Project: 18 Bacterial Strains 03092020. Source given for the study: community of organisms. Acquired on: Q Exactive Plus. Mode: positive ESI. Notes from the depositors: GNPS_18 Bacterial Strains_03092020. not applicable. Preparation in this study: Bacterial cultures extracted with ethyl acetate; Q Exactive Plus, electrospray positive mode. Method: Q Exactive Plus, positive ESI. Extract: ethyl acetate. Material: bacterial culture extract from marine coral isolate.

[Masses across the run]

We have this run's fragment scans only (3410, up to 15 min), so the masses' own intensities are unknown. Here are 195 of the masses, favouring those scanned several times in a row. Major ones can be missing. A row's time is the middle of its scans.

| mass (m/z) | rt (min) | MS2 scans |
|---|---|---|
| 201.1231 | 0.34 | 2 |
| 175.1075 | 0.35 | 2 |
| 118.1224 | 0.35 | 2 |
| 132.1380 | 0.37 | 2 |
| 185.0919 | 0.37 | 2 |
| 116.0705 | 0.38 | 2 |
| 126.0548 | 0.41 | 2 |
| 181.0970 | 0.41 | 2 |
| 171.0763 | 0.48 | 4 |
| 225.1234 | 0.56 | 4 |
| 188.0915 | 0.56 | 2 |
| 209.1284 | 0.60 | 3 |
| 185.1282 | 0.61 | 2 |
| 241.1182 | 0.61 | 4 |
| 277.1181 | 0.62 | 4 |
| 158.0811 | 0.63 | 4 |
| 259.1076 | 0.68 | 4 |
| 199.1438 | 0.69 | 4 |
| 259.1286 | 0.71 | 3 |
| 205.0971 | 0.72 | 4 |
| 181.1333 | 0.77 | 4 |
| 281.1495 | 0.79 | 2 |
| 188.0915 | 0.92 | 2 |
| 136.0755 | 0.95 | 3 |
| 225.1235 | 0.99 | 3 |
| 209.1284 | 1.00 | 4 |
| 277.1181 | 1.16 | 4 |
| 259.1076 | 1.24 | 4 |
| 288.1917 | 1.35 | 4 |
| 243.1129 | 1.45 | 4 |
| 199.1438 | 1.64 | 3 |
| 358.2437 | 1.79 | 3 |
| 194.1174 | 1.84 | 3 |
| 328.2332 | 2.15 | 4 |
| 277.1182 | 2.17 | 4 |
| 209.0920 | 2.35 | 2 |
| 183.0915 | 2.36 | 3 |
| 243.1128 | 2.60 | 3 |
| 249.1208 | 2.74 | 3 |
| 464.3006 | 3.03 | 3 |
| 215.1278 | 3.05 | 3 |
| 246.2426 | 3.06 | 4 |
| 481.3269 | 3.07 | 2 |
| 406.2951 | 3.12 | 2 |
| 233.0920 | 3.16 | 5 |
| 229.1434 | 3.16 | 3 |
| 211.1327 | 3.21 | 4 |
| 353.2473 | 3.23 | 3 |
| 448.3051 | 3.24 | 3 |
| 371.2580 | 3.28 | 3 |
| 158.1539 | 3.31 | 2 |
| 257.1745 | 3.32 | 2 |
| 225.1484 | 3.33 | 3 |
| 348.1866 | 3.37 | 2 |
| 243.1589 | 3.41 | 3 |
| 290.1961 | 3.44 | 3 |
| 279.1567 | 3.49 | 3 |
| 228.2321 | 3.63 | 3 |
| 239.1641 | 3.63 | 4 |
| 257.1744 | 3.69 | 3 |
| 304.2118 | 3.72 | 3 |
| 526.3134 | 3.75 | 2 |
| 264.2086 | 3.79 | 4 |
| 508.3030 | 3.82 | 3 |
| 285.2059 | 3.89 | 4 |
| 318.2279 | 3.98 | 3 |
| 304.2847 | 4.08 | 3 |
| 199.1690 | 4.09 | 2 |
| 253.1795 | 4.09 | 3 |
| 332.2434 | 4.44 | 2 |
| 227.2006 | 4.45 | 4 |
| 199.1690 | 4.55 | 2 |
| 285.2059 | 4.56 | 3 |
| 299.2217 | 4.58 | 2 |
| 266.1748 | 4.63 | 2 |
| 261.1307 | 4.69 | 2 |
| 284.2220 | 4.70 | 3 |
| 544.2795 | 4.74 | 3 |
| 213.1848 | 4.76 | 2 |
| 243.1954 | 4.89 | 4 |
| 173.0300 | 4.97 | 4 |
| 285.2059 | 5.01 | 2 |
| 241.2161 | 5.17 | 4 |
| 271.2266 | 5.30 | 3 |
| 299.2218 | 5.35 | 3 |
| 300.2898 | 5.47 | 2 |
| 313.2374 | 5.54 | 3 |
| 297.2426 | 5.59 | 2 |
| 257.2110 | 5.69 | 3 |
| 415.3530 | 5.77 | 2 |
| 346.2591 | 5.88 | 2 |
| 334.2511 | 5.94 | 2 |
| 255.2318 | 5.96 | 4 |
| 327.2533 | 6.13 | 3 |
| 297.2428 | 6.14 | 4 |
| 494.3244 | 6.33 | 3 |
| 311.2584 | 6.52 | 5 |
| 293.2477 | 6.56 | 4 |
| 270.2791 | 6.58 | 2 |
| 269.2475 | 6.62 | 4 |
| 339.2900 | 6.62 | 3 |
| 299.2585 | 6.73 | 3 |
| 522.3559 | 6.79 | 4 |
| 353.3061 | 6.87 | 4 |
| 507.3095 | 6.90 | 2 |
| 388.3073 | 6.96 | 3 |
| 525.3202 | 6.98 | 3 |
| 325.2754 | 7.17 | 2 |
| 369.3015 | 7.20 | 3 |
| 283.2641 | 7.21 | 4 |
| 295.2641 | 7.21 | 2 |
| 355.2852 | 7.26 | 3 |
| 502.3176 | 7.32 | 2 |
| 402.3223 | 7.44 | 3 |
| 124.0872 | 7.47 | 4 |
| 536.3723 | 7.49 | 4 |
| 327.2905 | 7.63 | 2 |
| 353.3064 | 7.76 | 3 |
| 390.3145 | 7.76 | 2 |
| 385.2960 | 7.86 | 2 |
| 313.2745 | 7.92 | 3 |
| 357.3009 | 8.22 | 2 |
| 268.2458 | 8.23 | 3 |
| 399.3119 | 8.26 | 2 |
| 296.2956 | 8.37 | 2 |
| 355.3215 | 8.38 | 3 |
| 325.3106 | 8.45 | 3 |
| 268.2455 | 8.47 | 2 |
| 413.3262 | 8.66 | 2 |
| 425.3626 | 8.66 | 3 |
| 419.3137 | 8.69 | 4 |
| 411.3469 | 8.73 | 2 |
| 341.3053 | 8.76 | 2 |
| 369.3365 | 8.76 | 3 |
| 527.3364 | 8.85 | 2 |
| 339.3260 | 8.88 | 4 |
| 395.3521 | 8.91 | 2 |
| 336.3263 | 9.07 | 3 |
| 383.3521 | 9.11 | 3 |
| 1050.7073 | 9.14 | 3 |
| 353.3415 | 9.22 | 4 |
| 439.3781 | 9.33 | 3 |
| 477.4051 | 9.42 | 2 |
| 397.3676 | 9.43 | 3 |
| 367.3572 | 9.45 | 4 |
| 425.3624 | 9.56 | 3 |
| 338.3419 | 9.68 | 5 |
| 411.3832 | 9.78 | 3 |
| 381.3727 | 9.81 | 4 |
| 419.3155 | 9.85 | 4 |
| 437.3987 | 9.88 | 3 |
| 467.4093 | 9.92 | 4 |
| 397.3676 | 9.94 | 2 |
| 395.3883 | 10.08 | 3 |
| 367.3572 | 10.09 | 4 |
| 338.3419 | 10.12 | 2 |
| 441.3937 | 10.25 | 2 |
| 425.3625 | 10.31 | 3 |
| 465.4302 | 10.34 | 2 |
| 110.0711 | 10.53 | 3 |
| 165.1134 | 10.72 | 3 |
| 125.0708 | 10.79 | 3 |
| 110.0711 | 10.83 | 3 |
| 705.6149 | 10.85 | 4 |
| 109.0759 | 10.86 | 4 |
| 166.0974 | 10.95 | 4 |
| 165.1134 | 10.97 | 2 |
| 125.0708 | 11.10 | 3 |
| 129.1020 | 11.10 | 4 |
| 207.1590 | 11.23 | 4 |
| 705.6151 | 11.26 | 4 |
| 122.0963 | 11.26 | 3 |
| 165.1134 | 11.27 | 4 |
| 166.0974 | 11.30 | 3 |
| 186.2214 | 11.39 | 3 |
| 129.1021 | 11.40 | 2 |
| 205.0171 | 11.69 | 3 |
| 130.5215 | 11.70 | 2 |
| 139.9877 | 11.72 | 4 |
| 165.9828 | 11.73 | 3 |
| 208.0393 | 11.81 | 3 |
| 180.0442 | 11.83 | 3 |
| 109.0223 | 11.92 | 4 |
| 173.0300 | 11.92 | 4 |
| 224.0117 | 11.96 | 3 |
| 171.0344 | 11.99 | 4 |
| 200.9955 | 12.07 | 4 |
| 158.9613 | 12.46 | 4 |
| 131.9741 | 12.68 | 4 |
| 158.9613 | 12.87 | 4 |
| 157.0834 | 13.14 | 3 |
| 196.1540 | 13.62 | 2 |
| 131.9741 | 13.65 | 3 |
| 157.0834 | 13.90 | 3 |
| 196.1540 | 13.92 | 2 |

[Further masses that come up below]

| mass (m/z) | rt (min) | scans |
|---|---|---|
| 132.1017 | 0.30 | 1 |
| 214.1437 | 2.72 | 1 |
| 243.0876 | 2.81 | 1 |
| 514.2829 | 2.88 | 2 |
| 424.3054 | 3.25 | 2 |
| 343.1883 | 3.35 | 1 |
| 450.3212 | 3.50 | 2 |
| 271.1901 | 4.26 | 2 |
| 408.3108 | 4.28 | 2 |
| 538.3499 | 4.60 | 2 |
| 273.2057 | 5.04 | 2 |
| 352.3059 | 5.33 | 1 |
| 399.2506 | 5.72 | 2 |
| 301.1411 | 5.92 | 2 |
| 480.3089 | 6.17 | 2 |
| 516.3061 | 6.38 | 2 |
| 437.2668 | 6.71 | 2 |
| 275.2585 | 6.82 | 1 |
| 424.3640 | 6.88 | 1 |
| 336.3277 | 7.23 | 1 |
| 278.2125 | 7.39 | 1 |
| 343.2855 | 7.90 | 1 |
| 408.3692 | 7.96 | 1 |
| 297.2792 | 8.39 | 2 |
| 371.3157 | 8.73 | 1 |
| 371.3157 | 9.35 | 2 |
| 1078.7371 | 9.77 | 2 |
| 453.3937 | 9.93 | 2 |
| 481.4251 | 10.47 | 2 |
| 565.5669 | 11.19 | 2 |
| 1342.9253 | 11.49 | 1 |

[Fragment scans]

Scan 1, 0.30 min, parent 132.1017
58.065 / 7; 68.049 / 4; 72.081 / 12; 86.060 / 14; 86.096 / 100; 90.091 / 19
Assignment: [M+H]+ of C6H13NO2; a weak lead is Leucine, CC(C)CC(N)C(=O)O or something close to it. Class: Carboxylic acids and derivatives.
Annotated peaks:
  90.091 = C4H12NO+ loss of C2H2O
  86.096 = C5H12N+ loss of CH2O2
  86.060 = C4H8NO+ loss of C2H6O
  72.081 = C4H10N+ loss of C2H4O2
  68.049 = C4H6N+
  58.065 = C3H8N+ loss of C3H6O2

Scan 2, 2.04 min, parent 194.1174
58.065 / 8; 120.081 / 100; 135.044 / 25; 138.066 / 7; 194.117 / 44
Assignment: [M+H]+ of C11H15NO2, probably Ethyl L-phenylalanate, CCOC(=O)C(N)Cc1ccccc1. Class: Carboxylic acids and derivatives.
Annotated peaks:
  194.117 = precursor
  135.044 = C8H7O2+ loss of C3H9N
  120.081 = C8H10N+ phenylalanine immonium
  58.065 = C3H8N+
Candidates for C11H15NO2 [M+H]+, with the chance of each:
  Ethyl L-phenylalanate, CCOC(=O)C(N)Cc1ccccc1, p=78%
  other, p=22%

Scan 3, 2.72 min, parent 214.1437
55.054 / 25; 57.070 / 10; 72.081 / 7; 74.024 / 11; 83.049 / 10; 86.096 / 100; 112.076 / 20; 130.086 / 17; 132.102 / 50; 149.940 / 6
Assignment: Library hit: CCC=CC(=O)NC(CC(C)C)C(=O)O; C11H19NO3; [M+H]+. No standard was run, so an isomer is possible.
Annotated peaks:
  132.102 = C6H14NO2+ loss of C5H6O
  130.086 = C6H12NO2+ loss of C5H8O
  112.076 = C6H10NO+
  86.096 = C5H12N+
  83.049 = C5H7O+
  74.024 = C2H4NO2+
  72.081 = C4H10N+
  57.070 = C4H9+
  55.054 = C4H7+

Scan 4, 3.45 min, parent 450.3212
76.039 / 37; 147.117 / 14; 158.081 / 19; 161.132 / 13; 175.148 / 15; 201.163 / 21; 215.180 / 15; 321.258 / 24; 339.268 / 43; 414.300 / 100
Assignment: C26H43NO5, seen as [M+H]+. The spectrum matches Glycoursodeoxycholic acid, C12(C)CCC3C(C(O)CC4CC(O)CCC43C)C1CCC2C(C)CCC(=O)NCC(=O)O (MSI level 2). The spectrum does not separate it from glycodeoxycholic acid (CC(CCC(=O)NCC(=O)O)C1CCC2C3CCC4CC(O)CCC4(C)C3CC(O)C12C). Compound class: Lipids and lipid-like molecules > Steroids and steroid derivatives.
Annotated peaks:
  414.300 = C26H40NO3+ loss of 2 H2O
  339.268 = C24H35O+
  321.258 = C24H33+
  215.180 = C16H23+
  201.163 = C15H21+
  175.148 = C13H19+
  161.132 = C12H17+
  158.081 = C7H12NO3+
  147.117 = C11H15+
  76.039 = C2H6NO2+

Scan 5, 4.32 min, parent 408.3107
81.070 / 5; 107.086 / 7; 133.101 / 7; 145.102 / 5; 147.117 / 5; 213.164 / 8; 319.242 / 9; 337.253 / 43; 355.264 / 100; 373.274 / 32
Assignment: [M+NH4]+ of C24H38O4; a weak lead is 7alpha-hydroxy-3-oxo-5beta-cholan-24-oate, CC(CCC(=O)O)C1CCC2C3C(O)CC4CC(=O)CCC4(C)C3CCC12C or something close to it. Class: Steroids and steroid derivatives.
Annotated peaks:
  373.274 = C24H37O3+ loss of H2O + NH3
  355.264 = C24H35O2+ loss of 2 H2O + NH3
  337.253 = C24H33O+
  319.242 = C24H31+
  213.164 = C16H21+
  147.117 = C11H15+
  145.102 = C11H13+
  133.101 = C10H13+
  107.086 = C8H11+
  81.070 = C6H9+

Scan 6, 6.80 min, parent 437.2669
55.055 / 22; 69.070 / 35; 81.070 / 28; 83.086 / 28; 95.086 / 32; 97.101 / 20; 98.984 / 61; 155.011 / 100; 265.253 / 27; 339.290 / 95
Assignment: [M+H]+ of LPA 18:1, C21H41O7P; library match, given at the level the spectrum supports. Belongs to lysophosphatidic acid.
Annotated peaks:
  339.290 = C21H39O3+ loss of H3PO4
  265.253 = C18H33O+
  155.011 = C3H8O5P+
  98.984 = H4O4P+
  97.101 = C7H13+
  95.086 = C7H11+
  83.086 = C6H11+
  81.070 = C6H9+

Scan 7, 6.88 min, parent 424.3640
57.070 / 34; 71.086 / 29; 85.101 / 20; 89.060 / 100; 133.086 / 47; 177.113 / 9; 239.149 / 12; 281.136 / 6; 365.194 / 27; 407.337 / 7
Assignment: [M+NH4]+ of C22H46O6; a weak lead is Laureth-5, CCCCCCCCCCCCOCCOCCOCCOCCOCCO or something close to it. Class: Organooxygen compounds.
Annotated peaks:
  407.337 = C22H47O6+ loss of NH3
  239.149 = C10H23O6+
  85.101 = C6H13+
  71.086 = C5H11+
  57.070 = C4H9+

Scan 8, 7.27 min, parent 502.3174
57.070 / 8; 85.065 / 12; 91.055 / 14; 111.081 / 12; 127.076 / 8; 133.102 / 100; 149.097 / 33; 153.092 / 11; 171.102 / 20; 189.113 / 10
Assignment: [M+NH4]+ of C29H40O6, probably CCCc1ccc(C2OC(C(O)CO)C3OC(c4ccc(CCC)cc4)OC(CCC)C3O2)cc1. Class: Benzene and substituted derivatives.
Annotated peaks:
  189.113 = C9H17O4+
  171.102 = C9H15O3+
  153.092 = C9H13O2+
  149.097 = C10H13O+
  133.102 = C10H13+
  127.076 = C7H11O2+
  111.081 = C7H11O+
  91.055 = C7H7+ benzyl/tropylium
  85.065 = C5H9O+
  57.070 = C4H9+
Candidates for C29H40O6 [M+NH4]+, with the chance of each:
  CCCc1ccc(C2OC(C(O)CO)C3OC(c4ccc(CCC)cc4)OC(CCC)C3O2)cc1, p=81%
  other, p=19%

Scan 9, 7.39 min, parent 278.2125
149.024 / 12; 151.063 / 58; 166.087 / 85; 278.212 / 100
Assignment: [M+H]+, C17H27NO2, CCCCC(CC)COC(=O)c1ccc(N(C)C)cc1, 2-Ethylhexyl 4-(dimethylamino)benzoate [level 2] Ambiguous: Terbucarb (CNC(=O)Oc1c(C(C)(C)C)cc(C)cc1C(C)(C)C) fits too. Class: Benzenoids > Benzene and substituted derivatives.
Annotated peaks:
  278.212 = precursor
  166.087 = C9H12NO2+
  151.063 = C8H9NO2+•

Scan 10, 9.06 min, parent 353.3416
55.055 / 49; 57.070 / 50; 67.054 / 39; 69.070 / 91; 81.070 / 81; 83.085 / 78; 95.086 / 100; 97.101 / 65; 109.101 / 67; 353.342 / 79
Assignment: Likely the lipid FA 23:1 (C23H44O2, [M+H]+).
Annotated peaks:
  353.342 = precursor
  109.101 = C8H13+
  97.101 = C7H13+
  95.086 = C7H11+
  83.085 = C6H11+
  81.070 = C6H9+
  69.070 = C5H9+
  67.054 = C5H7+
  57.070 = C4H9+
  55.055 = C4H7+

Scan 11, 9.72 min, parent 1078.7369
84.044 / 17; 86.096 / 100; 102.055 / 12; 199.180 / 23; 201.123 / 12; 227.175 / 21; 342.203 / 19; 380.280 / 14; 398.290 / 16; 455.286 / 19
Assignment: [M+H]+ of C56H99N7O13; a weak lead is pumilacidin C, CCC(C)C1NC(=O)C(CC(C)C)NC(=O)C(CC(=O)O)NC(=O)C(CC(C)C)NC(=O)C(CC(C)C)NC(=O)C(CC(C)C)NC(=O)C(CCC(=O)O)NC(=O)CC(CCCCCCCCCCCC(C)C)OC1=O or something close to it. Class: Peptidomimetics.
Annotated peaks:
  227.175 = C12H23N2O2+
  201.123 = C9H17N2O3+
  199.180 = C11H23N2O+
  102.055 = C4H8NO2+
  86.096 = C5H12N+
  84.044 = C4H6NO+
Candidates for C56H99N7O13 [M+H]+, with the chance of each:
  pumilacidin C, CCC(C)C1NC(=O)C(CC(C)C)NC(=O)C(CC(=O)O)NC(=O)C(CC(C)C)NC(=O)C(CC(C)C)NC(=O)C(CC(C)C)NC(=O)C(CCC(=O)O)NC(=O)CC(CCCCCCCCCCCC(C)C)OC1=O, p=29%
  other, p=71%

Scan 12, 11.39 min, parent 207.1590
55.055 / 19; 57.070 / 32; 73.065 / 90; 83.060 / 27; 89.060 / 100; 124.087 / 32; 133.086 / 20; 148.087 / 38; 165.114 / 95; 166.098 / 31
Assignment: [M+H]+ of C10H22O4, probably Triethylene glycol monobutyl ether, CCCCOCCOCCOCCO. Class: Organooxygen compounds.
Annotated peaks:
  133.086 = C6H13O3+ (*CCOCCOCCO)
  89.060 = C4H9O2+ (*CCOCCO)
  73.065 = C4H9O+ (*OCCCC)
  57.070 = C4H9+ (*CCCC)
  55.055 = C4H7+
Candidates for C10H22O4 [M+H]+, with the chance of each:
  Triethylene glycol monobutyl ether, CCCCOCCOCCOCCO, p=71%
  other, p=29%

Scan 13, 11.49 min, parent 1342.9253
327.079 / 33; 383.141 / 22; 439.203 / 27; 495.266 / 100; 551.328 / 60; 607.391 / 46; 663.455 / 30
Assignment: [2M+NH4]+ of C42H63O4P, probably Tris(2,4-di-tert-butylphenyl)phosphate, CC(C)(C)c1ccc(OP(=O)(Oc2ccc(C(C)(C)C)cc2C(C)(C)C)Oc2ccc(C(C)(C)C)cc2C(C)(C)C)c(C(C)(C)C)c1. This ion alone may not settle the call.
Annotated peaks:
  327.079 = C18H16O4P+

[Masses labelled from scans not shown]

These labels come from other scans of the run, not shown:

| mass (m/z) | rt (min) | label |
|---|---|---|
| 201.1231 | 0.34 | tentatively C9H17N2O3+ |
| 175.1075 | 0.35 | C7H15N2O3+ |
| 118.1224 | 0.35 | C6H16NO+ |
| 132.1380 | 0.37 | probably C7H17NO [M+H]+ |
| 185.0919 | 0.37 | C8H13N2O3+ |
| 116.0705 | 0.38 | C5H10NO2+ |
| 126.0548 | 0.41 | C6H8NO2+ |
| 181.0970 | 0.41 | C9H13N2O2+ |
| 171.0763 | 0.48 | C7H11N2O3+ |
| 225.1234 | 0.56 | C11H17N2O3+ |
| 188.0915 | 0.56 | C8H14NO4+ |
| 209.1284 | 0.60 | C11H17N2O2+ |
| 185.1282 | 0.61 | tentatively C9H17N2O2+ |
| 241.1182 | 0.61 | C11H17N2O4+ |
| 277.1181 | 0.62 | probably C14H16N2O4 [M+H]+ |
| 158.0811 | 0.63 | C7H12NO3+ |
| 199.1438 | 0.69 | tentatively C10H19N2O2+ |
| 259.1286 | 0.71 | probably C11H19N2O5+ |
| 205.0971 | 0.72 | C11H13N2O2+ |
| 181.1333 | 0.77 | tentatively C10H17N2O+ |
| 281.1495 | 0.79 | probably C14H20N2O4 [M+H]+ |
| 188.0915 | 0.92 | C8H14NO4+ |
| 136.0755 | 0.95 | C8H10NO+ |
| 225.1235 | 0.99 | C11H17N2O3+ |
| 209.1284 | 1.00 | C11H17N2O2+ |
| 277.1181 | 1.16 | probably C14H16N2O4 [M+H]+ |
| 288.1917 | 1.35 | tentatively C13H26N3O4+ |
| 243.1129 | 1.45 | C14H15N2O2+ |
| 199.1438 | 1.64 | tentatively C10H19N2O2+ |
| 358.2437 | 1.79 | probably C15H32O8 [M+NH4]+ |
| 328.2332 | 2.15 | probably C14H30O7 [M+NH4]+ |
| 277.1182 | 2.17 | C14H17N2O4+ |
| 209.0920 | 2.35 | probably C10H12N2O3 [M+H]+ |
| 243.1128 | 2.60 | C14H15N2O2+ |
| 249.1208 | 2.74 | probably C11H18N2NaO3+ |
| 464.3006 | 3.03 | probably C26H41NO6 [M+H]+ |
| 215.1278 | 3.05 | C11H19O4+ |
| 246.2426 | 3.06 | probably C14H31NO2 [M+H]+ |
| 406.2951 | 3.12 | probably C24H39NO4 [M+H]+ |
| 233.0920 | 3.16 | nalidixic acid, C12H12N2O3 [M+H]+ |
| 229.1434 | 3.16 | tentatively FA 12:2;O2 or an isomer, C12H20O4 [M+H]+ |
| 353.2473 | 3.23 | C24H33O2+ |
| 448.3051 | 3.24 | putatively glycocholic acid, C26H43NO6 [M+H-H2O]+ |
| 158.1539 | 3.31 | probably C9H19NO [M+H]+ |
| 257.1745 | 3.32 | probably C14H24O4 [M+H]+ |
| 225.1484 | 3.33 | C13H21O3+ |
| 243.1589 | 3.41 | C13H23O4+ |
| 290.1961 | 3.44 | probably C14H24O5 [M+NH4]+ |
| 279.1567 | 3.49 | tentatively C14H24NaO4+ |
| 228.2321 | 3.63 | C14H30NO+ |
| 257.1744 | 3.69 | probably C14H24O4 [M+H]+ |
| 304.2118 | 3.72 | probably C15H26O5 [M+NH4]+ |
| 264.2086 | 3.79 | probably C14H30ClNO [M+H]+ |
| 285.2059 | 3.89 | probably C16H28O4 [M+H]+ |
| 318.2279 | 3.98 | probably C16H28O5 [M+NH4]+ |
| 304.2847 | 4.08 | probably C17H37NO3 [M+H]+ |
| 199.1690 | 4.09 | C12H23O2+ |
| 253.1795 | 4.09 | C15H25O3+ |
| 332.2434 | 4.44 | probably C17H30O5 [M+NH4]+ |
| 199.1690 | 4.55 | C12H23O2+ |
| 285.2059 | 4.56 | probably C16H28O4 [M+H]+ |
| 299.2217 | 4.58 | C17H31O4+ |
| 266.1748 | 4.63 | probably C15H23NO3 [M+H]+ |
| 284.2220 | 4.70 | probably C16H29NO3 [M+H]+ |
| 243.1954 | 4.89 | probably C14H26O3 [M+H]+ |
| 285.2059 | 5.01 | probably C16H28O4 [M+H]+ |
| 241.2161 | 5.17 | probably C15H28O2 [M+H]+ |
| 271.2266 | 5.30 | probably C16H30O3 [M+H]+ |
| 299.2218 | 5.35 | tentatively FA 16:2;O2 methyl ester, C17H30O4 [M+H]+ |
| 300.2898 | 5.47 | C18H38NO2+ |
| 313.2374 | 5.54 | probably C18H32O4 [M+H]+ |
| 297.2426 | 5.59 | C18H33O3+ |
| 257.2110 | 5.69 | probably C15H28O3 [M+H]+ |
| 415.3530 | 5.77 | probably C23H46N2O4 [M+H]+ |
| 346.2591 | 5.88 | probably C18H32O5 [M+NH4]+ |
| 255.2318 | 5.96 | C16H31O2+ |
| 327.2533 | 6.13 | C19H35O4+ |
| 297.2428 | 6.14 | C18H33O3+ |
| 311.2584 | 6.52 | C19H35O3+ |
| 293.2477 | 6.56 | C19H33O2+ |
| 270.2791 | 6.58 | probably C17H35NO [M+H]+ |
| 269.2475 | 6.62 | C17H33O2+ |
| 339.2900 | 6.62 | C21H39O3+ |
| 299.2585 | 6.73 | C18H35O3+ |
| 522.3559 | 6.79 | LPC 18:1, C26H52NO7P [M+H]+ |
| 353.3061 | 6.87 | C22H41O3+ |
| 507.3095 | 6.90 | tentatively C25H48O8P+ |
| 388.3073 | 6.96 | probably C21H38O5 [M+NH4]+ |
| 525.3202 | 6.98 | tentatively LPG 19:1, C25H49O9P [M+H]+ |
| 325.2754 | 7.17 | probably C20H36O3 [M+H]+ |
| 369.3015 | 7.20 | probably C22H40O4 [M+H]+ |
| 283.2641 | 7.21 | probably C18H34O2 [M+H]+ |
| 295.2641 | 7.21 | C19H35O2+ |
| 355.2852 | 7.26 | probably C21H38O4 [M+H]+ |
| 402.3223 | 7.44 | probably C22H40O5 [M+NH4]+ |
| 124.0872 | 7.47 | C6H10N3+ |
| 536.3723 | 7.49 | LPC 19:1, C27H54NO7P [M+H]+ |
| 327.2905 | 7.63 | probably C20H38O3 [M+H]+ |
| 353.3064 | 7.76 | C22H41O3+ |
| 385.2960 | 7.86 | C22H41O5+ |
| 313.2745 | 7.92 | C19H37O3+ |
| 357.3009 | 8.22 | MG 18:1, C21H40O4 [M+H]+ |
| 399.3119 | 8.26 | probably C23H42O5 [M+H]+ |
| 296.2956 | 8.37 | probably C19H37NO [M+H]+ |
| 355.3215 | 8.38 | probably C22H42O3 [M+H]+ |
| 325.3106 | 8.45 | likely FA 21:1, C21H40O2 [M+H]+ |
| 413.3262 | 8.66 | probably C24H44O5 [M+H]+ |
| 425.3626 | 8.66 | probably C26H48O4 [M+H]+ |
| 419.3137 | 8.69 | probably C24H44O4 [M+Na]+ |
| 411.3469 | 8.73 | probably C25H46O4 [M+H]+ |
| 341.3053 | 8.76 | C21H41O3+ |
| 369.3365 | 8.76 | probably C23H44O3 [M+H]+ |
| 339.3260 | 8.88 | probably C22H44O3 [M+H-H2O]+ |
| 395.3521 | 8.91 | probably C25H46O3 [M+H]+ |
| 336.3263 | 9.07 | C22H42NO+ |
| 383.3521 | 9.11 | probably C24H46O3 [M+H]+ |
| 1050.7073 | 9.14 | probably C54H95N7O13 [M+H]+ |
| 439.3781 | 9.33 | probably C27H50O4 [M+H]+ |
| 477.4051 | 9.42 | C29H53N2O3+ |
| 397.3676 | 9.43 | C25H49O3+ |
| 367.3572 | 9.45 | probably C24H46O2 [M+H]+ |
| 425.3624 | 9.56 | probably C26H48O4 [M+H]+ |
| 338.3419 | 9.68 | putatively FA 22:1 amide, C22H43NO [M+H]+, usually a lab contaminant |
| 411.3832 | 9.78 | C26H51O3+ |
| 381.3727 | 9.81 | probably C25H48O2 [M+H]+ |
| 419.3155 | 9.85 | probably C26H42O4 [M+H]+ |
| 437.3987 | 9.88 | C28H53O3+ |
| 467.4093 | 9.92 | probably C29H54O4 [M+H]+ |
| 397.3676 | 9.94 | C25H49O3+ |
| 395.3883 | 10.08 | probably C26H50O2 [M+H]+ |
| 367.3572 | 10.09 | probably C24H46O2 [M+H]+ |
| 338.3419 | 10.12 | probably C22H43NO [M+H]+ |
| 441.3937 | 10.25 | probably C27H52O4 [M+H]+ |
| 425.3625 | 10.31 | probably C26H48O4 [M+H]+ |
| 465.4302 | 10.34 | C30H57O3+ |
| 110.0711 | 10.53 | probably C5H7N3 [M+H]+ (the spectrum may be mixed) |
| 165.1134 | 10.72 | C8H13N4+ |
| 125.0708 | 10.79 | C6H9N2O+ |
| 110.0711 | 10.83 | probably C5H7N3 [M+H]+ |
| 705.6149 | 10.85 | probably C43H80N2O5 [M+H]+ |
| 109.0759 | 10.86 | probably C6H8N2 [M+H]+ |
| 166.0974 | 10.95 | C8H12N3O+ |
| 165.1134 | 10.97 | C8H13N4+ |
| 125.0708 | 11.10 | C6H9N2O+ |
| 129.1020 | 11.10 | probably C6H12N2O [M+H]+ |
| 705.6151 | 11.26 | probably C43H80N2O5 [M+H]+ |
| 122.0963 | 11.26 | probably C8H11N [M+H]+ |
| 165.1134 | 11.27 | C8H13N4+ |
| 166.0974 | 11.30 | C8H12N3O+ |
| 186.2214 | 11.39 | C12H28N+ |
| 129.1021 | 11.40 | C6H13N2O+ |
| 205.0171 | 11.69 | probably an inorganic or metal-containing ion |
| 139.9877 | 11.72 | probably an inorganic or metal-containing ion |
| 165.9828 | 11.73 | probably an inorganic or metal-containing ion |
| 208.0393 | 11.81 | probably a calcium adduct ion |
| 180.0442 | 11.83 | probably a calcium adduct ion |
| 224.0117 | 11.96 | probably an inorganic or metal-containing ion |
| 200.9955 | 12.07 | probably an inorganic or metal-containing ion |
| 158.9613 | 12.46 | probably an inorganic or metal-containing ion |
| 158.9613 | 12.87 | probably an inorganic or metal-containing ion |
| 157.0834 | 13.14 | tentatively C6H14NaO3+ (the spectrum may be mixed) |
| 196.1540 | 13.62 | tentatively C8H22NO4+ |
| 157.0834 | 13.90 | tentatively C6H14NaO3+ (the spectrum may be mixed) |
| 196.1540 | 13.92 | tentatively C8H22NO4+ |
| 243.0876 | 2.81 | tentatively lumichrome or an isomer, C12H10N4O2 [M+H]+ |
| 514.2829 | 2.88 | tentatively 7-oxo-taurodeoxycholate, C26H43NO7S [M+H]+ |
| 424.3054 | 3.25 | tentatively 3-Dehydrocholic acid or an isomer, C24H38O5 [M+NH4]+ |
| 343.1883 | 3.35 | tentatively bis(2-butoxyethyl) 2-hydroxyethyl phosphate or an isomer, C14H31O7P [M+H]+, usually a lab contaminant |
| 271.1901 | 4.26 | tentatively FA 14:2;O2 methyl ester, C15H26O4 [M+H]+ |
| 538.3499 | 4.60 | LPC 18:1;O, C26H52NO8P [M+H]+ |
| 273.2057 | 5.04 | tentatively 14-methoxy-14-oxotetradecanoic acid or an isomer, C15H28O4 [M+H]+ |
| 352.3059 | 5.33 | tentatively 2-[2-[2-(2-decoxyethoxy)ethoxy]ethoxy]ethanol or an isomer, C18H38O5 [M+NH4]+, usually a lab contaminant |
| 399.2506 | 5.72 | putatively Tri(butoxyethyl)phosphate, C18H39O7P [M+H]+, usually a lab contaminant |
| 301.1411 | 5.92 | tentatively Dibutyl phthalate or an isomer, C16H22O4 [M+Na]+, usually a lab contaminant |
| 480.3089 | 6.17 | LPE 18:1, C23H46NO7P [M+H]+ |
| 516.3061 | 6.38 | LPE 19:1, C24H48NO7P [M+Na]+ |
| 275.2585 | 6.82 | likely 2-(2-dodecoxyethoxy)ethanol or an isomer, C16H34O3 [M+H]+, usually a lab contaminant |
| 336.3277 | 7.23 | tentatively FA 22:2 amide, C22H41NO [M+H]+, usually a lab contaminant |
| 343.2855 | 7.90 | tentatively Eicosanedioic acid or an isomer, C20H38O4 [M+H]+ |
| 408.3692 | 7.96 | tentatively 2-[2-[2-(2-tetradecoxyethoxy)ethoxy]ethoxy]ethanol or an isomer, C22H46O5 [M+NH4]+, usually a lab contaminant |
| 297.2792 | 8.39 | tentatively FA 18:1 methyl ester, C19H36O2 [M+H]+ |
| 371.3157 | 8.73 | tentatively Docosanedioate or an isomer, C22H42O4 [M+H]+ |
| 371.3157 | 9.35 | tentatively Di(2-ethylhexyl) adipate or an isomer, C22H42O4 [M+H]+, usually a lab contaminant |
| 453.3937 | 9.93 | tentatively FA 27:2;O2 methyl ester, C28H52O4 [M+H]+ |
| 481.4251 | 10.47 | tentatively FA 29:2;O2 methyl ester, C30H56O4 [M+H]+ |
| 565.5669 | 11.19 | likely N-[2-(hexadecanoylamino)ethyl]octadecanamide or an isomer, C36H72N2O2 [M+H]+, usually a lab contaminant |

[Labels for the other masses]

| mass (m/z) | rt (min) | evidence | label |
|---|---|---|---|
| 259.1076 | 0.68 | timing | probably [M+H-H2O]+ of the molecule that gives 277.1181 (C14H16N2O4) |
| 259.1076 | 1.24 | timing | probably [M+H-H2O]+ of the molecule that gives 277.1181 (C14H16N2O4) |
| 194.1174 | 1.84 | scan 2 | likely Ethyl L-phenylalanate, C11H15NO2 [M+H]+ |
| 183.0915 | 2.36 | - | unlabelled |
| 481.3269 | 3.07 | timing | probably [M+NH4]+ of the molecule that gives 464.3006 (C26H41NO6) |
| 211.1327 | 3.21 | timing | probably [M+H-H2O]+ of the molecule that gives 229.1434 (tentatively FA 12:2;O2 or an isomer) |
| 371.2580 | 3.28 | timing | probably [M+H-2H2O]+ of the molecule that gives 424.3054 (tentatively 3-Dehydrocholic acid or an isomer) |
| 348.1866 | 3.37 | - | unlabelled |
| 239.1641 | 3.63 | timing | probably [M+H-H2O]+ of the molecule that gives 257.1744 (C14H24O4) |
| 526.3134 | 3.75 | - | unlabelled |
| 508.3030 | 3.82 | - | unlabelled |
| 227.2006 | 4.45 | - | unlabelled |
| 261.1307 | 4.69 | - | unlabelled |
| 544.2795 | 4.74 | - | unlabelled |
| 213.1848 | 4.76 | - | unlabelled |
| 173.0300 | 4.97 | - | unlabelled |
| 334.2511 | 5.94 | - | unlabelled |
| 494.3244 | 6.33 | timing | probably [M+H]+ of the molecule that gives 516.3061 (LPE 19:1) |
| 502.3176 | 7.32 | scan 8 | likely CCCc1ccc(C2OC(C(O)CO)C3OC(c4ccc(CCC)cc4)OC(CCC)C3O2)cc1, C29H40O6 [M+NH4]+ |
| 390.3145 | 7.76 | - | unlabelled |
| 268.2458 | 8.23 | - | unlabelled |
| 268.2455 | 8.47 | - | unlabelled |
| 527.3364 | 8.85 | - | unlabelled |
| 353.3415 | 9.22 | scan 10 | likely FA 23:1, C23H44O2 [M+H]+ |
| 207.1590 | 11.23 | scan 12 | likely Triethylene glycol monobutyl ether, C10H22O4 [M+H]+, usually a lab contaminant |
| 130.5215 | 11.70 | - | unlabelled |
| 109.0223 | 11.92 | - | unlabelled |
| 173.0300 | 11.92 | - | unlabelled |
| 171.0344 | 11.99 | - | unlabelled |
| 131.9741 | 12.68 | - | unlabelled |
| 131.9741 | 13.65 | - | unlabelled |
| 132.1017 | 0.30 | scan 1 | tentatively Leucine or an isomer, C6H13NO2 [M+H]+ |
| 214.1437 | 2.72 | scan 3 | putatively CCC=CC(=O)NC(CC(C)C)C(=O)O or an isomer, C11H19NO3 [M+H]+ |
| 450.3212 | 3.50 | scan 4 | putatively Glycoursodeoxycholic acid or an isomer, C26H43NO5 [M+H]+ |
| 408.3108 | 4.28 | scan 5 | tentatively 7alpha-hydroxy-3-oxo-5beta-cholan-24-oate or an isomer, C24H38O4 [M+NH4]+ |
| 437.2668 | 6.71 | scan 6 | putatively LPA 18:1, C21H41O7P [M+H]+ |
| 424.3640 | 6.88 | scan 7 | tentatively Laureth-5 or an isomer, C22H46O6 [M+NH4]+, usually a lab contaminant |
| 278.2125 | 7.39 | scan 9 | putatively 2-Ethylhexyl 4-(dimethylamino)benzoate or an isomer, C17H27NO2 [M+H]+ |
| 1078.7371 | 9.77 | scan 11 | tentatively pumilacidin C or an isomer, C56H99N7O13 [M+H]+ |
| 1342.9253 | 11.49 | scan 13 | likely Tris(2,4-di-tert-butylphenyl)phosphate, C42H63O4P [2M+NH4]+, usually a lab contaminant |

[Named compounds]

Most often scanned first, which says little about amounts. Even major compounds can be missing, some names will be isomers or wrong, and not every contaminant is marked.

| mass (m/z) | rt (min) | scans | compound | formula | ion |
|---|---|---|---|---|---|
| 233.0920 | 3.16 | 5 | nalidixic acid | C12H12N2O3 | [M+H]+ |
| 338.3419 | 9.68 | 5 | putatively FA 22:1 amide, usually a lab contaminant | C22H43NO | [M+H]+ |
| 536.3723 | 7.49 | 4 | LPC 19:1 | C27H54NO7P | [M+H]+ |
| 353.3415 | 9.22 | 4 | likely FA 23:1 | C23H44O2 | [M+H]+ |
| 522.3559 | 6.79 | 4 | LPC 18:1 | C26H52NO7P | [M+H]+ |
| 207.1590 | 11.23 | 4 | likely Triethylene glycol monobutyl ether, usually a lab contaminant | C10H22O4 | [M+H]+ |
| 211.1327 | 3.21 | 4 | tentatively FA 12:2;O2 or an isomer | C12H20O4 | probably [M+H-H2O]+ |
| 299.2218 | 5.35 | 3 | tentatively FA 16:2;O2 methyl ester | C17H30O4 | [M+H]+ |
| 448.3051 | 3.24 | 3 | putatively glycocholic acid | C26H43NO6 | [M+H-H2O]+ |
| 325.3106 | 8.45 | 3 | likely FA 21:1 | C21H40O2 | [M+H]+ |
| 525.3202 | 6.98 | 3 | tentatively LPG 19:1 | C25H49O9P | [M+H]+ |
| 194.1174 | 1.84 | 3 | likely Ethyl L-phenylalanate | C11H15NO2 | [M+H]+ |
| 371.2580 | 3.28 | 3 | tentatively 3-Dehydrocholic acid or an isomer | C24H38O5 | probably [M+H-2H2O]+ |
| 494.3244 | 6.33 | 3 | LPE 19:1 | C24H48NO7P | probably [M+H]+ |
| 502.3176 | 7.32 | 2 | likely CCCc1ccc(C2OC(C(O)CO)C3OC(c4ccc(CCC)cc4)OC(CCC)C3O2)cc1 | C29H40O6 | [M+NH4]+ |
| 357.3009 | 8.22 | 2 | MG 18:1 | C21H40O4 | [M+H]+ |
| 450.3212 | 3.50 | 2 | putatively Glycoursodeoxycholic acid or an isomer | C26H43NO5 | [M+H]+ |
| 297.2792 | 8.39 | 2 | tentatively FA 18:1 methyl ester | C19H36O2 | [M+H]+ |
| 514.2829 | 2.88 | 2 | tentatively 7-oxo-taurodeoxycholate | C26H43NO7S | [M+H]+ |
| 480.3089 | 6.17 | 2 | LPE 18:1 | C23H46NO7P | [M+H]+ |
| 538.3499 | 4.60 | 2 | LPC 18:1;O | C26H52NO8P | [M+H]+ |
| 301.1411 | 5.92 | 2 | tentatively Dibutyl phthalate or an isomer, usually a lab contaminant | C16H22O4 | [M+Na]+ |
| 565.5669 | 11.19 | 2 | likely N-[2-(hexadecanoylamino)ethyl]octadecanamide or an isomer, usually a lab contaminant | C36H72N2O2 | [M+H]+ |
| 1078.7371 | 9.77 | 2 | tentatively pumilacidin C or an isomer | C56H99N7O13 | [M+H]+ |
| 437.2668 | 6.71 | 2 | putatively LPA 18:1 | C21H41O7P | [M+H]+ |
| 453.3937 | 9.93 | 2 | tentatively FA 27:2;O2 methyl ester | C28H52O4 | [M+H]+ |
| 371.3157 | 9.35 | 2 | tentatively Di(2-ethylhexyl) adipate or an isomer, usually a lab contaminant | C22H42O4 | [M+H]+ |
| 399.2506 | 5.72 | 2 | putatively Tri(butoxyethyl)phosphate, usually a lab contaminant | C18H39O7P | [M+H]+ |
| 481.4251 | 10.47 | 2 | tentatively FA 29:2;O2 methyl ester | C30H56O4 | [M+H]+ |
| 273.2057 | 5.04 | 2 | tentatively 14-methoxy-14-oxotetradecanoic acid or an isomer | C15H28O4 | [M+H]+ |
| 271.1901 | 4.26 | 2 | tentatively FA 14:2;O2 methyl ester | C15H26O4 | [M+H]+ |
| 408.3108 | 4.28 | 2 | tentatively 7alpha-hydroxy-3-oxo-5beta-cholan-24-oate or an isomer | C24H38O4 | [M+NH4]+ |
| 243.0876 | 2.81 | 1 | tentatively lumichrome or an isomer | C12H10N4O2 | [M+H]+ |
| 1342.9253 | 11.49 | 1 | likely Tris(2,4-di-tert-butylphenyl)phosphate, usually a lab contaminant | C42H63O4P | [2M+NH4]+ |
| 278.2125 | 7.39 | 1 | putatively 2-Ethylhexyl 4-(dimethylamino)benzoate or an isomer | C17H27NO2 | [M+H]+ |
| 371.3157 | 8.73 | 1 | tentatively Docosanedioate or an isomer | C22H42O4 | [M+H]+ |
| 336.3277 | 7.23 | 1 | tentatively FA 22:2 amide, usually a lab contaminant | C22H41NO | [M+H]+ |
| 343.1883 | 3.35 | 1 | tentatively bis(2-butoxyethyl) 2-hydroxyethyl phosphate or an isomer, usually a lab contaminant | C14H31O7P | [M+H]+ |
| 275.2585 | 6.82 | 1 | likely 2-(2-dodecoxyethoxy)ethanol or an isomer, usually a lab contaminant | C16H34O3 | [M+H]+ |
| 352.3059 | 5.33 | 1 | tentatively 2-[2-[2-(2-decoxyethoxy)ethoxy]ethoxy]ethanol or an isomer, usually a lab contaminant | C18H38O5 | [M+NH4]+ |
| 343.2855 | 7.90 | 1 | tentatively Eicosanedioic acid or an isomer | C20H38O4 | [M+H]+ |
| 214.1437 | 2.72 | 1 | putatively CCC=CC(=O)NC(CC(C)C)C(=O)O or an isomer | C11H19NO3 | [M+H]+ |
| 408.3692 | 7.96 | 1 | tentatively 2-[2-[2-(2-tetradecoxyethoxy)ethoxy]ethoxy]ethanol or an isomer, usually a lab contaminant | C22H46O5 | [M+NH4]+ |
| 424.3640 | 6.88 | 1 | tentatively Laureth-5 or an isomer, usually a lab contaminant | C22H46O6 | [M+NH4]+ |
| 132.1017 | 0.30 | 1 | tentatively Leucine or an isomer | C6H13NO2 | [M+H]+ |